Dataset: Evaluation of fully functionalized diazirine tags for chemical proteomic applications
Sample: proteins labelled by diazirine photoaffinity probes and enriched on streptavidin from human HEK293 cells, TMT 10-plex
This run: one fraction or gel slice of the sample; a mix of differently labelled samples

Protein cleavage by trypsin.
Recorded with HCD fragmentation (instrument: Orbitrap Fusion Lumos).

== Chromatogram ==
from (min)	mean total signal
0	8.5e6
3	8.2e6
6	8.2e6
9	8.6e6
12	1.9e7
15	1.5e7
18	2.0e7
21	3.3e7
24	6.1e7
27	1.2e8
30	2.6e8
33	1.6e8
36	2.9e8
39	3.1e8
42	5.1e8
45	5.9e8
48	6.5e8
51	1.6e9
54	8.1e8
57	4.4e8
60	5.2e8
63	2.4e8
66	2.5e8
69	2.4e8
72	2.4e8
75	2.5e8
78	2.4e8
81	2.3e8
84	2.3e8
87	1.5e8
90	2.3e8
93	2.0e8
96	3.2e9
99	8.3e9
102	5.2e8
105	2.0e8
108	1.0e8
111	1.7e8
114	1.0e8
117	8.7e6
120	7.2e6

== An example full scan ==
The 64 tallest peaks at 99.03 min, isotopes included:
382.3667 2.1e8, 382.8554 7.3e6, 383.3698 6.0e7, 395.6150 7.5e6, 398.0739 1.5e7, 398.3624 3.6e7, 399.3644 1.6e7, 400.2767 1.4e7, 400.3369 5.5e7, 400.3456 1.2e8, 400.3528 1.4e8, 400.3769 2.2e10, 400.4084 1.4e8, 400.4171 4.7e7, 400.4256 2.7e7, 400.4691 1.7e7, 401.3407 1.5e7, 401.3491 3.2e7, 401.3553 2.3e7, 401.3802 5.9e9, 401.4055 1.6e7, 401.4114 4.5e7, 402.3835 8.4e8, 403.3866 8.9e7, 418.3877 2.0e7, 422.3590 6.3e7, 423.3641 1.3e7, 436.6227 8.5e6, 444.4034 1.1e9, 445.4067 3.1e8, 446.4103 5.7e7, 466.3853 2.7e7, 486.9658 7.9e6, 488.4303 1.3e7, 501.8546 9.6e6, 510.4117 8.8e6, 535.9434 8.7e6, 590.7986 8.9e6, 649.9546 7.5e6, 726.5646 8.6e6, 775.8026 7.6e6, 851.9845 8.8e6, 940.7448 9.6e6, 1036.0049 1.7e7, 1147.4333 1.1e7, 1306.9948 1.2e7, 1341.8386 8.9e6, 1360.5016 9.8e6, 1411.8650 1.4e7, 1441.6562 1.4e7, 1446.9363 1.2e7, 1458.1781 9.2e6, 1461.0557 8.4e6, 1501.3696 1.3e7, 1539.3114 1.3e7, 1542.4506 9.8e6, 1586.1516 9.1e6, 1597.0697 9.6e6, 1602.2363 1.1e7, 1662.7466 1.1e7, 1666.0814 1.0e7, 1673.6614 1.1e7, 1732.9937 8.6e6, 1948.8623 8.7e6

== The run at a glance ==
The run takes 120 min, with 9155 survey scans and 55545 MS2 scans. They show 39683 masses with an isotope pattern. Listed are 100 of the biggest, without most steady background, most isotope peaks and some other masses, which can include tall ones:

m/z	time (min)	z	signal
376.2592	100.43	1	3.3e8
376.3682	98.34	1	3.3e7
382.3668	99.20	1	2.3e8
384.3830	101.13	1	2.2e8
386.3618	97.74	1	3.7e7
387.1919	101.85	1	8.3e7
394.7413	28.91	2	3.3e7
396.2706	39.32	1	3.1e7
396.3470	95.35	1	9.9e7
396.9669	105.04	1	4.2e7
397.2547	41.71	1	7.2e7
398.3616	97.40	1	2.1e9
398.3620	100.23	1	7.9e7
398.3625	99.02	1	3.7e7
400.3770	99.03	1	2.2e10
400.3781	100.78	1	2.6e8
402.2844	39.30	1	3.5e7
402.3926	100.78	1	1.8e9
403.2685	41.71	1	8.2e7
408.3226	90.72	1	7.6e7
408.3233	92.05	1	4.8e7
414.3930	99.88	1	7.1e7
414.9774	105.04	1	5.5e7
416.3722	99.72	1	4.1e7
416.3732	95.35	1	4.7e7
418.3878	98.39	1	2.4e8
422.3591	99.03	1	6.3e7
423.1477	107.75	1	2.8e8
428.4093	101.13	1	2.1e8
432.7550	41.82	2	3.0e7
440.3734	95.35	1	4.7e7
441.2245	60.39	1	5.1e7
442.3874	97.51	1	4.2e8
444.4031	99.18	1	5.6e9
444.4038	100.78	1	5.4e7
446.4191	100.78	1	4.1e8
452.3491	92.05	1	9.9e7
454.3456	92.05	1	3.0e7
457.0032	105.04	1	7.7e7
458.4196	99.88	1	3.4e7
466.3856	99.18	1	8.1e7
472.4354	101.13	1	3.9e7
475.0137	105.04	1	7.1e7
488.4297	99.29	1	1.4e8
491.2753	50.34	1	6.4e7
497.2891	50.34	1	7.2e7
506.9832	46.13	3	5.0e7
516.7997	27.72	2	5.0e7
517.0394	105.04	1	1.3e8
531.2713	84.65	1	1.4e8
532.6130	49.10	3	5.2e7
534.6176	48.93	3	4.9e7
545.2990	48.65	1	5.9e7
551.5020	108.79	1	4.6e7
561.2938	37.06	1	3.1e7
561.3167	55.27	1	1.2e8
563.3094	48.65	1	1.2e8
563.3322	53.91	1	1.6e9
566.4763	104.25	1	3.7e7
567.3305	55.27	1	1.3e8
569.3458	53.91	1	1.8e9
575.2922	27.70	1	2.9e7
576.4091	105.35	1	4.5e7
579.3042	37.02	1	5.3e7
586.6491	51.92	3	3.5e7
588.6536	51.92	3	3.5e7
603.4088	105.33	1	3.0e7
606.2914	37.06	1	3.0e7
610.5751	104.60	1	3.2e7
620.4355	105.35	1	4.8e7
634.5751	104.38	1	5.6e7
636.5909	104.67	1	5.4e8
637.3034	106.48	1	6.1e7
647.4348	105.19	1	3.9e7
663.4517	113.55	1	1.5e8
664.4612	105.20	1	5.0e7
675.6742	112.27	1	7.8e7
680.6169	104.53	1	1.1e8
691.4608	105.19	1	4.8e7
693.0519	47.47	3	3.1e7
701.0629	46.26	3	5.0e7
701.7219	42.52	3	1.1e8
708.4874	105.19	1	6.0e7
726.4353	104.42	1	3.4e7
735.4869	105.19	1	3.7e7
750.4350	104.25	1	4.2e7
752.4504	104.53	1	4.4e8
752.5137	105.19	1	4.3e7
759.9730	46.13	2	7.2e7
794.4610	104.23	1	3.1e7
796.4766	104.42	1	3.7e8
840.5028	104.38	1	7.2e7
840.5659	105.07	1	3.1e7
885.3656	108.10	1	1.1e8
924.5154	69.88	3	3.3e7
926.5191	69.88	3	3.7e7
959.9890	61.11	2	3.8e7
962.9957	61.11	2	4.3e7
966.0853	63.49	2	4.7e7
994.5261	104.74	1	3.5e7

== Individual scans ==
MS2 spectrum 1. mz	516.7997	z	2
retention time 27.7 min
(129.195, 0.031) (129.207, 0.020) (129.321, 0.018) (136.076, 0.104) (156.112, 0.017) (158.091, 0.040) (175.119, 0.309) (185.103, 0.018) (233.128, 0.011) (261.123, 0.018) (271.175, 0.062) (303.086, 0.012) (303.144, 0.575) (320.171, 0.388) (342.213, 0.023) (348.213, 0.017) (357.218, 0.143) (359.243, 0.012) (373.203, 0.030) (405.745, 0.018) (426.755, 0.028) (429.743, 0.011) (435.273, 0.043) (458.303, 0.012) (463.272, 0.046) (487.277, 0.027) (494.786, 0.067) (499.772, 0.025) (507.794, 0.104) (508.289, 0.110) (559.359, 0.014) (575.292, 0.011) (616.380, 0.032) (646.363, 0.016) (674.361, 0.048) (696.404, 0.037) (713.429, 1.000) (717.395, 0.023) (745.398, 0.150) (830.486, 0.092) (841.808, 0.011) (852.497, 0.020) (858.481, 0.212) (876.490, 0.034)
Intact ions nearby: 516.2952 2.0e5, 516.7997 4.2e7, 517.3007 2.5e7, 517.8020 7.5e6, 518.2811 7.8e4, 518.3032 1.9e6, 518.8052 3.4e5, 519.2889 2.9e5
Proposed peptides:
1) YRPGTVALR - 99%
From: Histone H3.2 (H3C15, Q71DI3) (or a close relative)
Annotation:
- 713.429: y7
- 303.144: b2-NH3
- 320.171: b2
- 175.119: y1
- 858.481: b8
- 745.398: b7
- 357.218: y7 2+
- 508.289: precursor-NH3 2+
- 507.794: precursor-H2O 2+
- 136.076: imm Y
- 830.486: a8
- 271.175: y2-NH3
- 674.361: b6
- 435.273: y8 2+
- 158.091: y1-NH3
- 696.404: y7-NH3
- 616.380: y6
- 373.203: b7 2+
- 426.755: y8-NH3 2+
- 342.213: y3-NH3
- 852.497: y8-NH3
- 348.213: y7-H2O 2+
- 646.363: a6
- 559.359: y5
- 359.243: y3
- 458.303: y4
- 575.292: b5
- 429.743: b8 2+

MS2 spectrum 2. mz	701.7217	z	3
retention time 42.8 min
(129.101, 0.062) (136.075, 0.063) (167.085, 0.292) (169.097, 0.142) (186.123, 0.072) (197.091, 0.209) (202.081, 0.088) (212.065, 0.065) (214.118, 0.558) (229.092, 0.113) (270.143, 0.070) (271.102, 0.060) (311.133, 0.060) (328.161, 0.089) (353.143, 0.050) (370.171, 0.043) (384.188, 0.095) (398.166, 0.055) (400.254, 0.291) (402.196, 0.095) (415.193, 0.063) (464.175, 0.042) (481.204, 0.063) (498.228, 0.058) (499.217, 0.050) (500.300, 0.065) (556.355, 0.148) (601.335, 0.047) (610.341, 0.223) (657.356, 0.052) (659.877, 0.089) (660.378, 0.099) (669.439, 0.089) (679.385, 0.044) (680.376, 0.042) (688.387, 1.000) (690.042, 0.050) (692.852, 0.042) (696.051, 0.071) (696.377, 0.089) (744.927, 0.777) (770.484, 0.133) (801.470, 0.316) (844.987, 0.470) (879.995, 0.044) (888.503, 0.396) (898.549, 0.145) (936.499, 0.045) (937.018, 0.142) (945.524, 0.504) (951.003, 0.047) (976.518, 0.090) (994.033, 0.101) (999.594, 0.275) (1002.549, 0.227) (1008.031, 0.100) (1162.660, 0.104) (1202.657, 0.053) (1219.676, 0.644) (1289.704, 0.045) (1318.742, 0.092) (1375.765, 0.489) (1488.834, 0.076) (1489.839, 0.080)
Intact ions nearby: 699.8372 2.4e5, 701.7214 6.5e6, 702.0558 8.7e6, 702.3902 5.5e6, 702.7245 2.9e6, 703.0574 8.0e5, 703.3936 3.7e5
Proposed peptides:
1) VNNSSLIGVGYTQTLRPGVK - 99%
From: Non-selective voltage-gated ion channel VDAC2 (VDAC2, P45880)
Annotation:
- 688.387: y13 2+
- 744.927: y14 2+
- 1219.676: y11
- 214.118: b2
- 945.524: y18 2+
- 1375.765: y13
- 844.987: y16 2+
- 888.503: y17 2+
- 801.470: y15 2+
- 400.254: y4
- 999.594: y9
- 1002.549: y19 2+
- 610.341: y11 2+
- 197.091: b2-NH3
- 556.355: y5
- 898.549: y8
- 937.018: y18-NH3 2+
- 770.484: y7
- 229.092: internal-NN
- 1162.660: y10
- 994.033: y19-NH3 2+
- 660.378: y12 2+ isotope
- 402.196: internal-NSSL
- 1318.742: y12
- 669.439: y6
- 328.161: b3
- 659.877: y12 2+
- 202.081: internal-NS
- 186.123: a2
- 696.051: precursor-NH3 3+
- 500.300: y9 2+
- 415.193: b4
- 136.075: imm Y
- 129.101: y1-H2O
- 311.133: b3-NH3
- 398.166: b4-NH3
- 1202.657: y11-NH3
- 601.335: y11-H2O 2+
- 679.385: y13-H2O 2+
- 879.995: y17-NH3 2+

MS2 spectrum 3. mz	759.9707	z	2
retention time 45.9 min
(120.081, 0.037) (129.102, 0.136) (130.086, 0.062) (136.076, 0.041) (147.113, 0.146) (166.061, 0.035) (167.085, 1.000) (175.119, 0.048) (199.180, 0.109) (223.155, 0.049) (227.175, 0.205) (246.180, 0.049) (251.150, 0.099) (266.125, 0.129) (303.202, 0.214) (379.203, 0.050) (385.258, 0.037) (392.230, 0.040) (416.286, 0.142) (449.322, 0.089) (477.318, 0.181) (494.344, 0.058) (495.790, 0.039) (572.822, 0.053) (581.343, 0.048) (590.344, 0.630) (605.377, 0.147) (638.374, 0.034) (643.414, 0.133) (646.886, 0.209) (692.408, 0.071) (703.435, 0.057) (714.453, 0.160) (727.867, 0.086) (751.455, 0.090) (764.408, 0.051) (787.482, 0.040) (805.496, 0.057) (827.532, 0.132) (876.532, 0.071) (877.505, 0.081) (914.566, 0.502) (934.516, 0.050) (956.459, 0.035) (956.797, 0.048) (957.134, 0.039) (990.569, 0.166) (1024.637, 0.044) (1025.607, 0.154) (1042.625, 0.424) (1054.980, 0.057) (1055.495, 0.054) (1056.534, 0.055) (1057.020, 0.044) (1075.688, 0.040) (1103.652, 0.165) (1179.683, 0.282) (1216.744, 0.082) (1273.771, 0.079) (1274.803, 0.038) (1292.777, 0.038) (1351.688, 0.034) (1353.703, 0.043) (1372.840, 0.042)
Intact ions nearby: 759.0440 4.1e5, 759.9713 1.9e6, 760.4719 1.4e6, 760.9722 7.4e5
Proposed peptides:
1) LLIHQSLAGGIIGVK - 99%
From: Heterogeneous nuclear ribonucleoprotein K (HNRNPK, P61978)
Annotation:
- 590.344: y12 2+
- 914.566: y10
- 1042.625: y11
- 1179.683: y12
- 303.202: y3
- 646.886: y13 2+
- 227.175: b2
- 477.318: b4
- 990.569: b10
- 1103.652: b11
- 714.453: y8
- 1025.607: y11-NH3
- 605.377: b5
- 147.113: y1
- 416.286: y4
- 129.102: y1-H2O
- 643.414: y7
- 827.532: y9
- 266.125: internal-HQ
- 199.180: a2
- 251.150: internal-IH
- 751.455: precursor-NH3 2+
- 449.322: a4
- 1216.744: b12
- 1273.771: b13
- 692.408: b6
- 876.532: b8
- 130.086: y1-NH3
- 805.496: b7
- 703.435: y14 2+
- 246.180: y2
- 223.155: internal-IH-CO
- 581.343: y12-H2O 2+
- 1372.840: b14
- 787.482: b7-H2O
- 495.790: b10 2+
- 1292.777: y13
- 638.374: y13-NH3 2+

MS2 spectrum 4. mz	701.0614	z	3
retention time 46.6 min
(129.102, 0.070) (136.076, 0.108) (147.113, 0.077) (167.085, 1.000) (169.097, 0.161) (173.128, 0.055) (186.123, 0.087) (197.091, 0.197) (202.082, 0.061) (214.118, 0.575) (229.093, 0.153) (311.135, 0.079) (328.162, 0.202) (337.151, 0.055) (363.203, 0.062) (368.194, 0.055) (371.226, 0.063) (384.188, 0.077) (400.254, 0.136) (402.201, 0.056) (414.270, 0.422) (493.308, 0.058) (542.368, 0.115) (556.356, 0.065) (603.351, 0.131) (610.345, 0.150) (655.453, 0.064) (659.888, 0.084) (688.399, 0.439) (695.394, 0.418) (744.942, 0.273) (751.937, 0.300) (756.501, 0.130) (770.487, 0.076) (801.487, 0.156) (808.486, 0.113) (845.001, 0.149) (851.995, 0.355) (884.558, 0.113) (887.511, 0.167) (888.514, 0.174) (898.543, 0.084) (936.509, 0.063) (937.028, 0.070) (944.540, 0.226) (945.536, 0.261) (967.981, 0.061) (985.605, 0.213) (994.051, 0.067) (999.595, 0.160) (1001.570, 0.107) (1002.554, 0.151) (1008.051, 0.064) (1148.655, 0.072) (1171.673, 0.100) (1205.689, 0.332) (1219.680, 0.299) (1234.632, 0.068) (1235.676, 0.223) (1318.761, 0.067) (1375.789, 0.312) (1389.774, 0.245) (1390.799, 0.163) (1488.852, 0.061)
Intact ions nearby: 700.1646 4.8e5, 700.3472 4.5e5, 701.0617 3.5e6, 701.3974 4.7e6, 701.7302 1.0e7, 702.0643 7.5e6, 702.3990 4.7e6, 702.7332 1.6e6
Proposed peptides:
1) VNNASLIGLGYTQTLRPGVK - 99%
From: Non-selective voltage-gated ion channel VDAC3 (VDAC3, Q9Y277)
Annotation:
- 214.118: b2
- 695.394: y13 2+
- 851.995: y16 2+
- 751.937: y14 2+
- 1219.680: y11
- 1389.774: y13
- 944.540: y18 2+
- 328.162: b3
- 197.091: b2-NH3
- 887.511: y17 2+
- 999.595: y9
- 610.345: y11 2+
- 400.254: y4
- 808.486: y15 2+
- 136.076: imm Y
- 186.123: a2
- 898.543: y8
- 311.135: b3-NH3
- 147.113: y1
- 770.487: y7
- 129.102: y1-H2O
- 556.356: y5
- 371.226: internal-SLIG

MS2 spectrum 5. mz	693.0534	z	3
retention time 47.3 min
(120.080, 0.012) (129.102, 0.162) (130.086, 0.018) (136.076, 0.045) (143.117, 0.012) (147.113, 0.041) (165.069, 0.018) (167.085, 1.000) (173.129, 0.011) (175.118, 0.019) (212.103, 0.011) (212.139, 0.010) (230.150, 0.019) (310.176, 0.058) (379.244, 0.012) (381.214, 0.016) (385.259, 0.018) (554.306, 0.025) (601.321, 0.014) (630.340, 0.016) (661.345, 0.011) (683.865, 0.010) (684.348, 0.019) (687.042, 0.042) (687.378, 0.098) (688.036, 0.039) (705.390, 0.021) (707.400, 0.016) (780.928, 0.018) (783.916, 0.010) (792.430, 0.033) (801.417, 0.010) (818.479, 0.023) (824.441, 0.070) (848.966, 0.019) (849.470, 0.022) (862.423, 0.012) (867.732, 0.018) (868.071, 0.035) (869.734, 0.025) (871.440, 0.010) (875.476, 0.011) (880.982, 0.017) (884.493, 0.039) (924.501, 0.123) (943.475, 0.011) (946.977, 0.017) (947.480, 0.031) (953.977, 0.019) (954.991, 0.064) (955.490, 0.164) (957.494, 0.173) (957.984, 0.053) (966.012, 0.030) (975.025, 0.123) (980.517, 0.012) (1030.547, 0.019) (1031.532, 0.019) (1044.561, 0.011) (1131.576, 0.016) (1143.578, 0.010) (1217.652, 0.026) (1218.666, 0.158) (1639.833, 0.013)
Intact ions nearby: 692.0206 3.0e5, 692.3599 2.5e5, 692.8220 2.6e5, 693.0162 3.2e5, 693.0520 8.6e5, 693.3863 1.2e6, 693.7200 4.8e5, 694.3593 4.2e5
Proposed peptides:
1) KTSLSFLNRPDLPNLAYK - 99%
From: Palmitoyl-protein thioesterase ABHD10, mitochondrial (ABHD10, Q9NUJ1)
Annotation:
- 957.494: b17-NH3 2+
- 129.102: y1-H2O
- 924.501: y16 2+
- 975.025: y17 2+
- 687.378: precursor-NH3 3+
- 824.441: y14 2+
- 310.176: y2
- 136.076: imm Y
- 687.042: precursor-H2O 3+
- 147.113: y1
- 884.493: b16 2+
- 792.430: b14 2+
- 966.012: b17 2+
- 818.479: y7
- 849.470: b15 2+ isotope
- 705.390: y6
- 848.966: b15 2+
- 1030.547: y9
- 230.150: b2
- 130.086: y1-NH3
- 780.928: y13 2+
- 880.982: y15 2+
- 707.400: y12 2+
- 381.214: y3
- 630.340: b11 2+
- 120.080: imm F
- 875.476: b16-H2O 2+
- 783.916: b14-NH3 2+
- 212.139: b2-H2O

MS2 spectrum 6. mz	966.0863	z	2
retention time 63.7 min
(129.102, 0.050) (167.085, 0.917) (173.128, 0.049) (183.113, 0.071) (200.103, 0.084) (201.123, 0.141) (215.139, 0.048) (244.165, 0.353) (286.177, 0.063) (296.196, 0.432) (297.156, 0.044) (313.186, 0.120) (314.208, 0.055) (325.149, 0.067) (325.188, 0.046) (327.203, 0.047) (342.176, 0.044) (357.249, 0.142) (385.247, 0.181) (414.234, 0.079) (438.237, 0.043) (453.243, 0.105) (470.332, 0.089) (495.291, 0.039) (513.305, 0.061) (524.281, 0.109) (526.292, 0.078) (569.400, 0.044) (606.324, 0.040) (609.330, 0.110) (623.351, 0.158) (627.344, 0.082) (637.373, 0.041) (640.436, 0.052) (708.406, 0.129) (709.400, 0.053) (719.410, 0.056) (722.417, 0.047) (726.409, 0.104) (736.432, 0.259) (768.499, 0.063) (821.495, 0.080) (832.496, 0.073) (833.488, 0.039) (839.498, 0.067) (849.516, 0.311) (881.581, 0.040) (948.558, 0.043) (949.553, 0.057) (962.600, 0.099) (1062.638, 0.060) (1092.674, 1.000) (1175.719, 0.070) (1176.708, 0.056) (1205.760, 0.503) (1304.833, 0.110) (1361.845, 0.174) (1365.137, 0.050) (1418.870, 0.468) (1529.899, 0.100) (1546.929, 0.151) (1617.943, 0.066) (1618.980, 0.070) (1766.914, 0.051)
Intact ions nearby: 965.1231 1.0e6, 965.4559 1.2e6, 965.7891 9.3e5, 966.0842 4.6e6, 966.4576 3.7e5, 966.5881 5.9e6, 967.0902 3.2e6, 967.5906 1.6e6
Proposed peptides:
1) VTIAQGGVLPNIQAVLLPK - 99%
From: Histone H2A type 2-A (H2AC18, Q6FI13) (or a close relative)
Annotation:
- 1092.674: y10
- 1205.760: y11
- 1418.870: y14
- 296.196: b3-H2O
- 244.165: y2
- 385.247: b4
- 1361.845: y13
- 623.351: internal-PNIQAV
- 1546.929: y15
- 357.249: y3
- 201.123: b2
- 708.406: b8-H2O
- 313.186: internal-IAQ
- 609.330: b7-H2O
- 1304.833: y12
- 524.281: internal-PNIQA
- 453.243: internal-PNIQ
- 726.409: b8
- 1529.899: y15-NH3
- 470.332: y4
- 200.103: internal-AQ
- 627.344: b7
- 821.495: b9-H2O
- 414.234: internal-TIAQ
- 183.113: b2-H2O
- 839.498: b9
- 1617.943: y16
- 286.177: internal-TIA
- 768.499: y7
- 513.305: b5
- 314.208: b3
- 640.436: y6
- 129.102: y1-H2O
- 173.128: a2
- 215.139: internal-TI
- 327.203: internal-GGVL
- 325.188: internal-LPN
- 342.176: internal-QGGV
- 569.400: y5
- 881.581: y8
- 495.291: b5-H2O

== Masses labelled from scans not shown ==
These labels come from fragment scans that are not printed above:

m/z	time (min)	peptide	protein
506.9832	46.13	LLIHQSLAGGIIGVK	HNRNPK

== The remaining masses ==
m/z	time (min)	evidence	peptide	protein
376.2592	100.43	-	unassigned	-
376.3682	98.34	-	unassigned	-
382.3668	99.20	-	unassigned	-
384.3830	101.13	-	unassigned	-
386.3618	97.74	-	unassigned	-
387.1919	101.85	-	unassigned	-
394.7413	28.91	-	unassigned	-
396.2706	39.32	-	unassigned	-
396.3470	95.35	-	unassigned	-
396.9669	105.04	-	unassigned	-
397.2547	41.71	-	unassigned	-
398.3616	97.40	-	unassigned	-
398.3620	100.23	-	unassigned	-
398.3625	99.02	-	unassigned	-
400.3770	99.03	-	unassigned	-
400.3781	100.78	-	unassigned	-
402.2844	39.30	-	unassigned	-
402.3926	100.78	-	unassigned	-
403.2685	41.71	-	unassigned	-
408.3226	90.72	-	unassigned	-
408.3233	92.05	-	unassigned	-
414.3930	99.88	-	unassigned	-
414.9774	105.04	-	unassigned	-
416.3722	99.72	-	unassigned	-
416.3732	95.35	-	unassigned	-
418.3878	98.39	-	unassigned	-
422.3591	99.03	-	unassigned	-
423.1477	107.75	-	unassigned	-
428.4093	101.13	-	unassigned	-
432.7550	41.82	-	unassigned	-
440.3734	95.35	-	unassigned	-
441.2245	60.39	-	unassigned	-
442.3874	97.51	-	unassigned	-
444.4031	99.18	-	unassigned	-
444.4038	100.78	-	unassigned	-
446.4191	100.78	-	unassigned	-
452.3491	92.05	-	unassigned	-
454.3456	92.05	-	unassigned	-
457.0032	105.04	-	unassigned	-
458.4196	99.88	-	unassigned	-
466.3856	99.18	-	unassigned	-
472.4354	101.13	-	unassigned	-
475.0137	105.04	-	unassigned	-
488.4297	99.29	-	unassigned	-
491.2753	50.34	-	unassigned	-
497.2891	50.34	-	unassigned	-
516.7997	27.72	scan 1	YRPGTVALR	H3C15 (or a close relative)
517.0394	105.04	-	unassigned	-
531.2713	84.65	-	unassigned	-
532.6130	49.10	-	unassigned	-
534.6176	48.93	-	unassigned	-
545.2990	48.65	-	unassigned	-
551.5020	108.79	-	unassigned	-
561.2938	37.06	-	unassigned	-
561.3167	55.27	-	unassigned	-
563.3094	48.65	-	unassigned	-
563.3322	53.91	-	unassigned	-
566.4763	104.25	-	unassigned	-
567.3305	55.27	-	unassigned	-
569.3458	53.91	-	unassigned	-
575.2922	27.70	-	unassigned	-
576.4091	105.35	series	probably an ethoxylated polymer, one of a series with steps of C2H4O	-
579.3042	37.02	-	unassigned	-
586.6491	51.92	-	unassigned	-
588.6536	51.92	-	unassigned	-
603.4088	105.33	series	probably an ethoxylated polymer, one of a series with steps of C2H4O	-
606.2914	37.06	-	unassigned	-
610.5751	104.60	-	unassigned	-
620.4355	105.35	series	probably an ethoxylated polymer, one of a series with steps of C2H4O	-
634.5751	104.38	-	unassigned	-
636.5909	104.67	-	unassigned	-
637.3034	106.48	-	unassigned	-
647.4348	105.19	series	probably an ethoxylated polymer, one of a series with steps of C2H4O	-
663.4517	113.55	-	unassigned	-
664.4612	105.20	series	probably an ethoxylated polymer, one of a series with steps of C2H4O	-
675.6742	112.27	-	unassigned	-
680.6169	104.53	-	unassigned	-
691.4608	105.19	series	probably an ethoxylated polymer, one of a series with steps of C2H4O	-
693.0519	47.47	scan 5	KTSLSFLNRPDLPNLAYK	ABHD10
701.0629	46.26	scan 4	VNNASLIGLGYTQTLRPGVK	VDAC3
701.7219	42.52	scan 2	VNNSSLIGVGYTQTLRPGVK	VDAC2
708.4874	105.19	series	probably an ethoxylated polymer, one of a series with steps of C2H4O	-
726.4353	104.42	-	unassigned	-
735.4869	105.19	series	probably an ethoxylated polymer, one of a series with steps of C2H4O	-
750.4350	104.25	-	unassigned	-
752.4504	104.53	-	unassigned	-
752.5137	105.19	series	probably an ethoxylated polymer, one of a series with steps of C2H4O	-
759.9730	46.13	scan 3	LLIHQSLAGGIIGVK	HNRNPK
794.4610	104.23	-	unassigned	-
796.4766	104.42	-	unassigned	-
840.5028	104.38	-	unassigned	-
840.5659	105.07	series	probably an ethoxylated polymer, one of a series with steps of C2H4O	-
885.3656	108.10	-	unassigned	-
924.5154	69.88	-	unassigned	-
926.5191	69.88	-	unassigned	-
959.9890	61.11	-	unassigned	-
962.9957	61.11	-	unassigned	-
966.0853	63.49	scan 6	VTIAQGGVLPNIQAVLLPK	H2AC18 (or a close relative)
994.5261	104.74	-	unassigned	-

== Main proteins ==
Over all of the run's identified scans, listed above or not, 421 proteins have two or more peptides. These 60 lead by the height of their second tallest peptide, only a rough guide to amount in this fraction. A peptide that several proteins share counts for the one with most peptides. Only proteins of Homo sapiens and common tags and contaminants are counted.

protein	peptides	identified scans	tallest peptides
Histone H2A type 2-A (H2AC18, Q6FI13) (or a close relative)	5	42	3.6e8 4.7e7 6.8e6
Non-selective voltage-gated ion channel VDAC1 (VDAC1, P21796)	20	35	2.0e8 1.9e7 7.5e6
ADP/ATP translocase 2 (SLC25A5, P05141)	29	80	5.3e7 1.7e7 4.4e6
Actin, cytoplasmic 2 (ACTG1, P63261) (or a close relative)	16	70	1.8e7 1.5e7 3.2e6
Tubulin beta chain (TUBB, P07437)	11	33	2.2e7 1.1e7 6.7e6
Histone H3.2 (H3C15, Q71DI3)	14	27	5.0e7 9.9e6 1.5e6
Heterogeneous nuclear ribonucleoprotein K (HNRNPK, P61978)	6	9	7.2e7 7.6e6 5.1e6
Heterogeneous nuclear ribonucleoprotein A1 (HNRNPA1, P09651)	14	22	1.3e7 7.1e6 9.8e5
Small ribosomal subunit protein eS7 (RPS7, P62081)	3	6	2.4e7 6.5e6 2.6e6
Heterogeneous nuclear ribonucleoprotein A/B (HNRNPAB, Q99729)	11	15	1.7e7 6.3e6 2.7e6
Calnexin (CANX, P27824)	5	14	6.4e6 6.2e6 4.3e5
Heterogeneous nuclear ribonucleoprotein M (HNRNPM, P52272)	3	25	1.3e7 6.1e6 1.2e6
Non-selective voltage-gated ion channel VDAC2 (VDAC2, P45880)	24	41	1.1e8 5.1e6 3.3e6
Heat shock protein HSP 90-beta (HSP90AB1, P08238)	12	16	6.1e6 4.5e6 2.6e6
Large ribosomal subunit protein uL4 (RPL4, P36578)	3	5	2.0e7 4.4e6 5.9e4
Prohibitin 1 (PHB1, P35232)	6	8	1.1e7 4.2e6 8.9e5
Polypyrimidine tract-binding protein 1 (PTBP1, P26599)	8	12	4.1e6 4.0e6 2.1e6
Cytochrome b-c1 complex subunit 2, mitochondrial (UQCRC2, P22695)	5	7	1.4e7 3.9e6 3.9e5
Histone H4 (H4C1, P62805)	13	28	6.7e6 3.8e6 3.1e6
ATP synthase peripheral stalk subunit b, mitochondrial (ATP5PB, P24539)	11	24	1.2e7 3.8e6 3.2e6
Tubulin alpha-1B chain (TUBA1B, P68363) (or a close relative)	12	17	7.6e6 3.6e6 1.8e6
Prohibitin-2 (PHB2, Q99623)	10	14	1.2e7 3.5e6 3.0e6
Vimentin (VIM, P08670)	9	11	1.3e7 3.5e6 1.2e6
Transmembrane protein 33 (TMEM33, P57088)	6	7	4.2e6 3.5e6 1.2e6
Mitochondrial carrier homolog 2 (MTCH2, Q9Y6C9)	11	14	8.3e6 3.3e6 1.0e6
Glutathione S-transferase P (GSTP1, P09211)	3	3	1.0e7 3.3e6 0
ER lumen protein-retaining receptor 1 (KDELR1, P24390)	4	30	5.9e6 3.1e6 1.4e6
Delta(14)-sterol reductase LBR (LBR, Q14739)	6	11	8.4e6 3.1e6 1.2e6
CAAX prenyl protease 1 homolog (ZMPSTE24, O75844)	4	15	9.6e6 3.0e6 1.5e5
Lamina-associated polypeptide 2, isoforms beta/gamma (TMPO, P42167)	6	10	7.2e6 3.0e6 1.3e6
Thioredoxin-related transmembrane protein 1 (TMX1, Q9H3N1)	5	9	1.8e7 3.0e6 5.1e5
Protein-S-isoprenylcysteine O-methyltransferase (ICMT, O60725)	3	7	8.9e6 2.8e6 5.5e5
Mitochondrial dicarboxylate carrier (SLC25A10, Q9UBX3)	10	14	5.3e6 2.5e6 9.8e5
GTP-binding nuclear protein Ran (RAN, P62826)	6	8	2.5e6 2.4e6 4.5e5
Aldehyde dehydrogenase family 3 member A2 (ALDH3A2, P51648)	6	7	2.5e6 2.4e6 8.4e5
Non-selective voltage-gated ion channel VDAC3 (VDAC3, Q9Y277)	10	17	5.0e7 2.3e6 2.2e6
Phosphatidylinositol-3-phosphatase SAC1 (SACM1L, Q9NTJ5)	4	5	2.4e6 2.3e6 1.8e6
Heat shock protein HSP 90-alpha (HSP90AA1, P07900)	5	9	6.9e6 2.2e6 1.3e6
Heterogeneous nuclear ribonucleoproteins C1/C2 (HNRNPC, P07910)	8	8	4.3e6 2.2e6 5.6e5
Palmitoyl-protein thioesterase ABHD10, mitochondrial (ABHD10, Q9NUJ1)	5	7	3.1e7 2.1e6 3.4e5
Heparan sulfate 2-O-sulfotransferase 1 (HS2ST1, Q7LGA3)	4	5	4.3e6 2.1e6 1.7e6
Heat shock 70 kDa protein 1A (HSPA1A, P0DMV8)	2	4	3.6e6 2.1e6
Solute carrier family 25 member 3 (SLC25A3, Q00325)	17	28	2.5e6 2.0e6 1.8e6
ER lumen protein-retaining receptor 2 (KDELR2, P33947)	7	16	2.9e6 2.0e6 9.4e5
Inactive hydroxysteroid dehydrogenase-like protein 1 (HSDL1, Q3SXM5)	7	8	2.8e6 1.9e6 6.0e5
ADP/ATP translocase 3 (SLC25A6, P12236)	6	11	2.0e6 1.8e6 1.5e6
Histone H1.2 (H1-2, P16403) (or a close relative)	10	12	2.9e6 1.7e6 9.9e5
Trypsin (P00761, Sus scrofa), a common contaminant	4	5	6.3e6 1.7e6 8.2e5
3-beta-hydroxysteroid-Delta(8),Delta(7)-isomerase (EBP, Q15125)	3	5	3.7e6 1.7e6 3.6e5
Spliceosome RNA helicase DDX39B (DDX39B, Q13838) (or a close relative)	4	4	2.9e6 1.7e6 3.3e5
Heterogeneous nuclear ribonucleoprotein D0 (HNRNPD, Q14103)	6	10	2.0e7 1.6e6 8.4e5
60 kDa heat shock protein, mitochondrial (HSPD1, P10809)	7	8	4.2e6 1.6e6 1.4e6
Albumin (ALB, P02769, Bos taurus), a common contaminant	2	3	2.5e6 1.6e6
ATP-dependent RNA helicase A (DHX9, Q08211)	12	19	5.5e6 1.5e6 1.4e6
Nucleophosmin (NPM1, P06748)	5	9	1.8e6 1.5e6 6.0e5
Large ribosomal subunit protein eL8 (RPL7A, P62424)	4	6	5.6e6 1.5e6 2.7e5
Reticulon-4 (RTN4, Q9NQC3)	3	4	6.1e6 1.5e6 5.7e5
Protein ARV1 (ARV1, Q9H2C2)	2	2	2.8e6 1.5e6
Cathepsin D (CTSD, P07339)	10	16	1.7e7 1.4e6 1.4e6
Histone H2B type 1-H (H2BC9, Q93079) (or a close relative)	10	13	5.1e6 1.4e6 7.5e5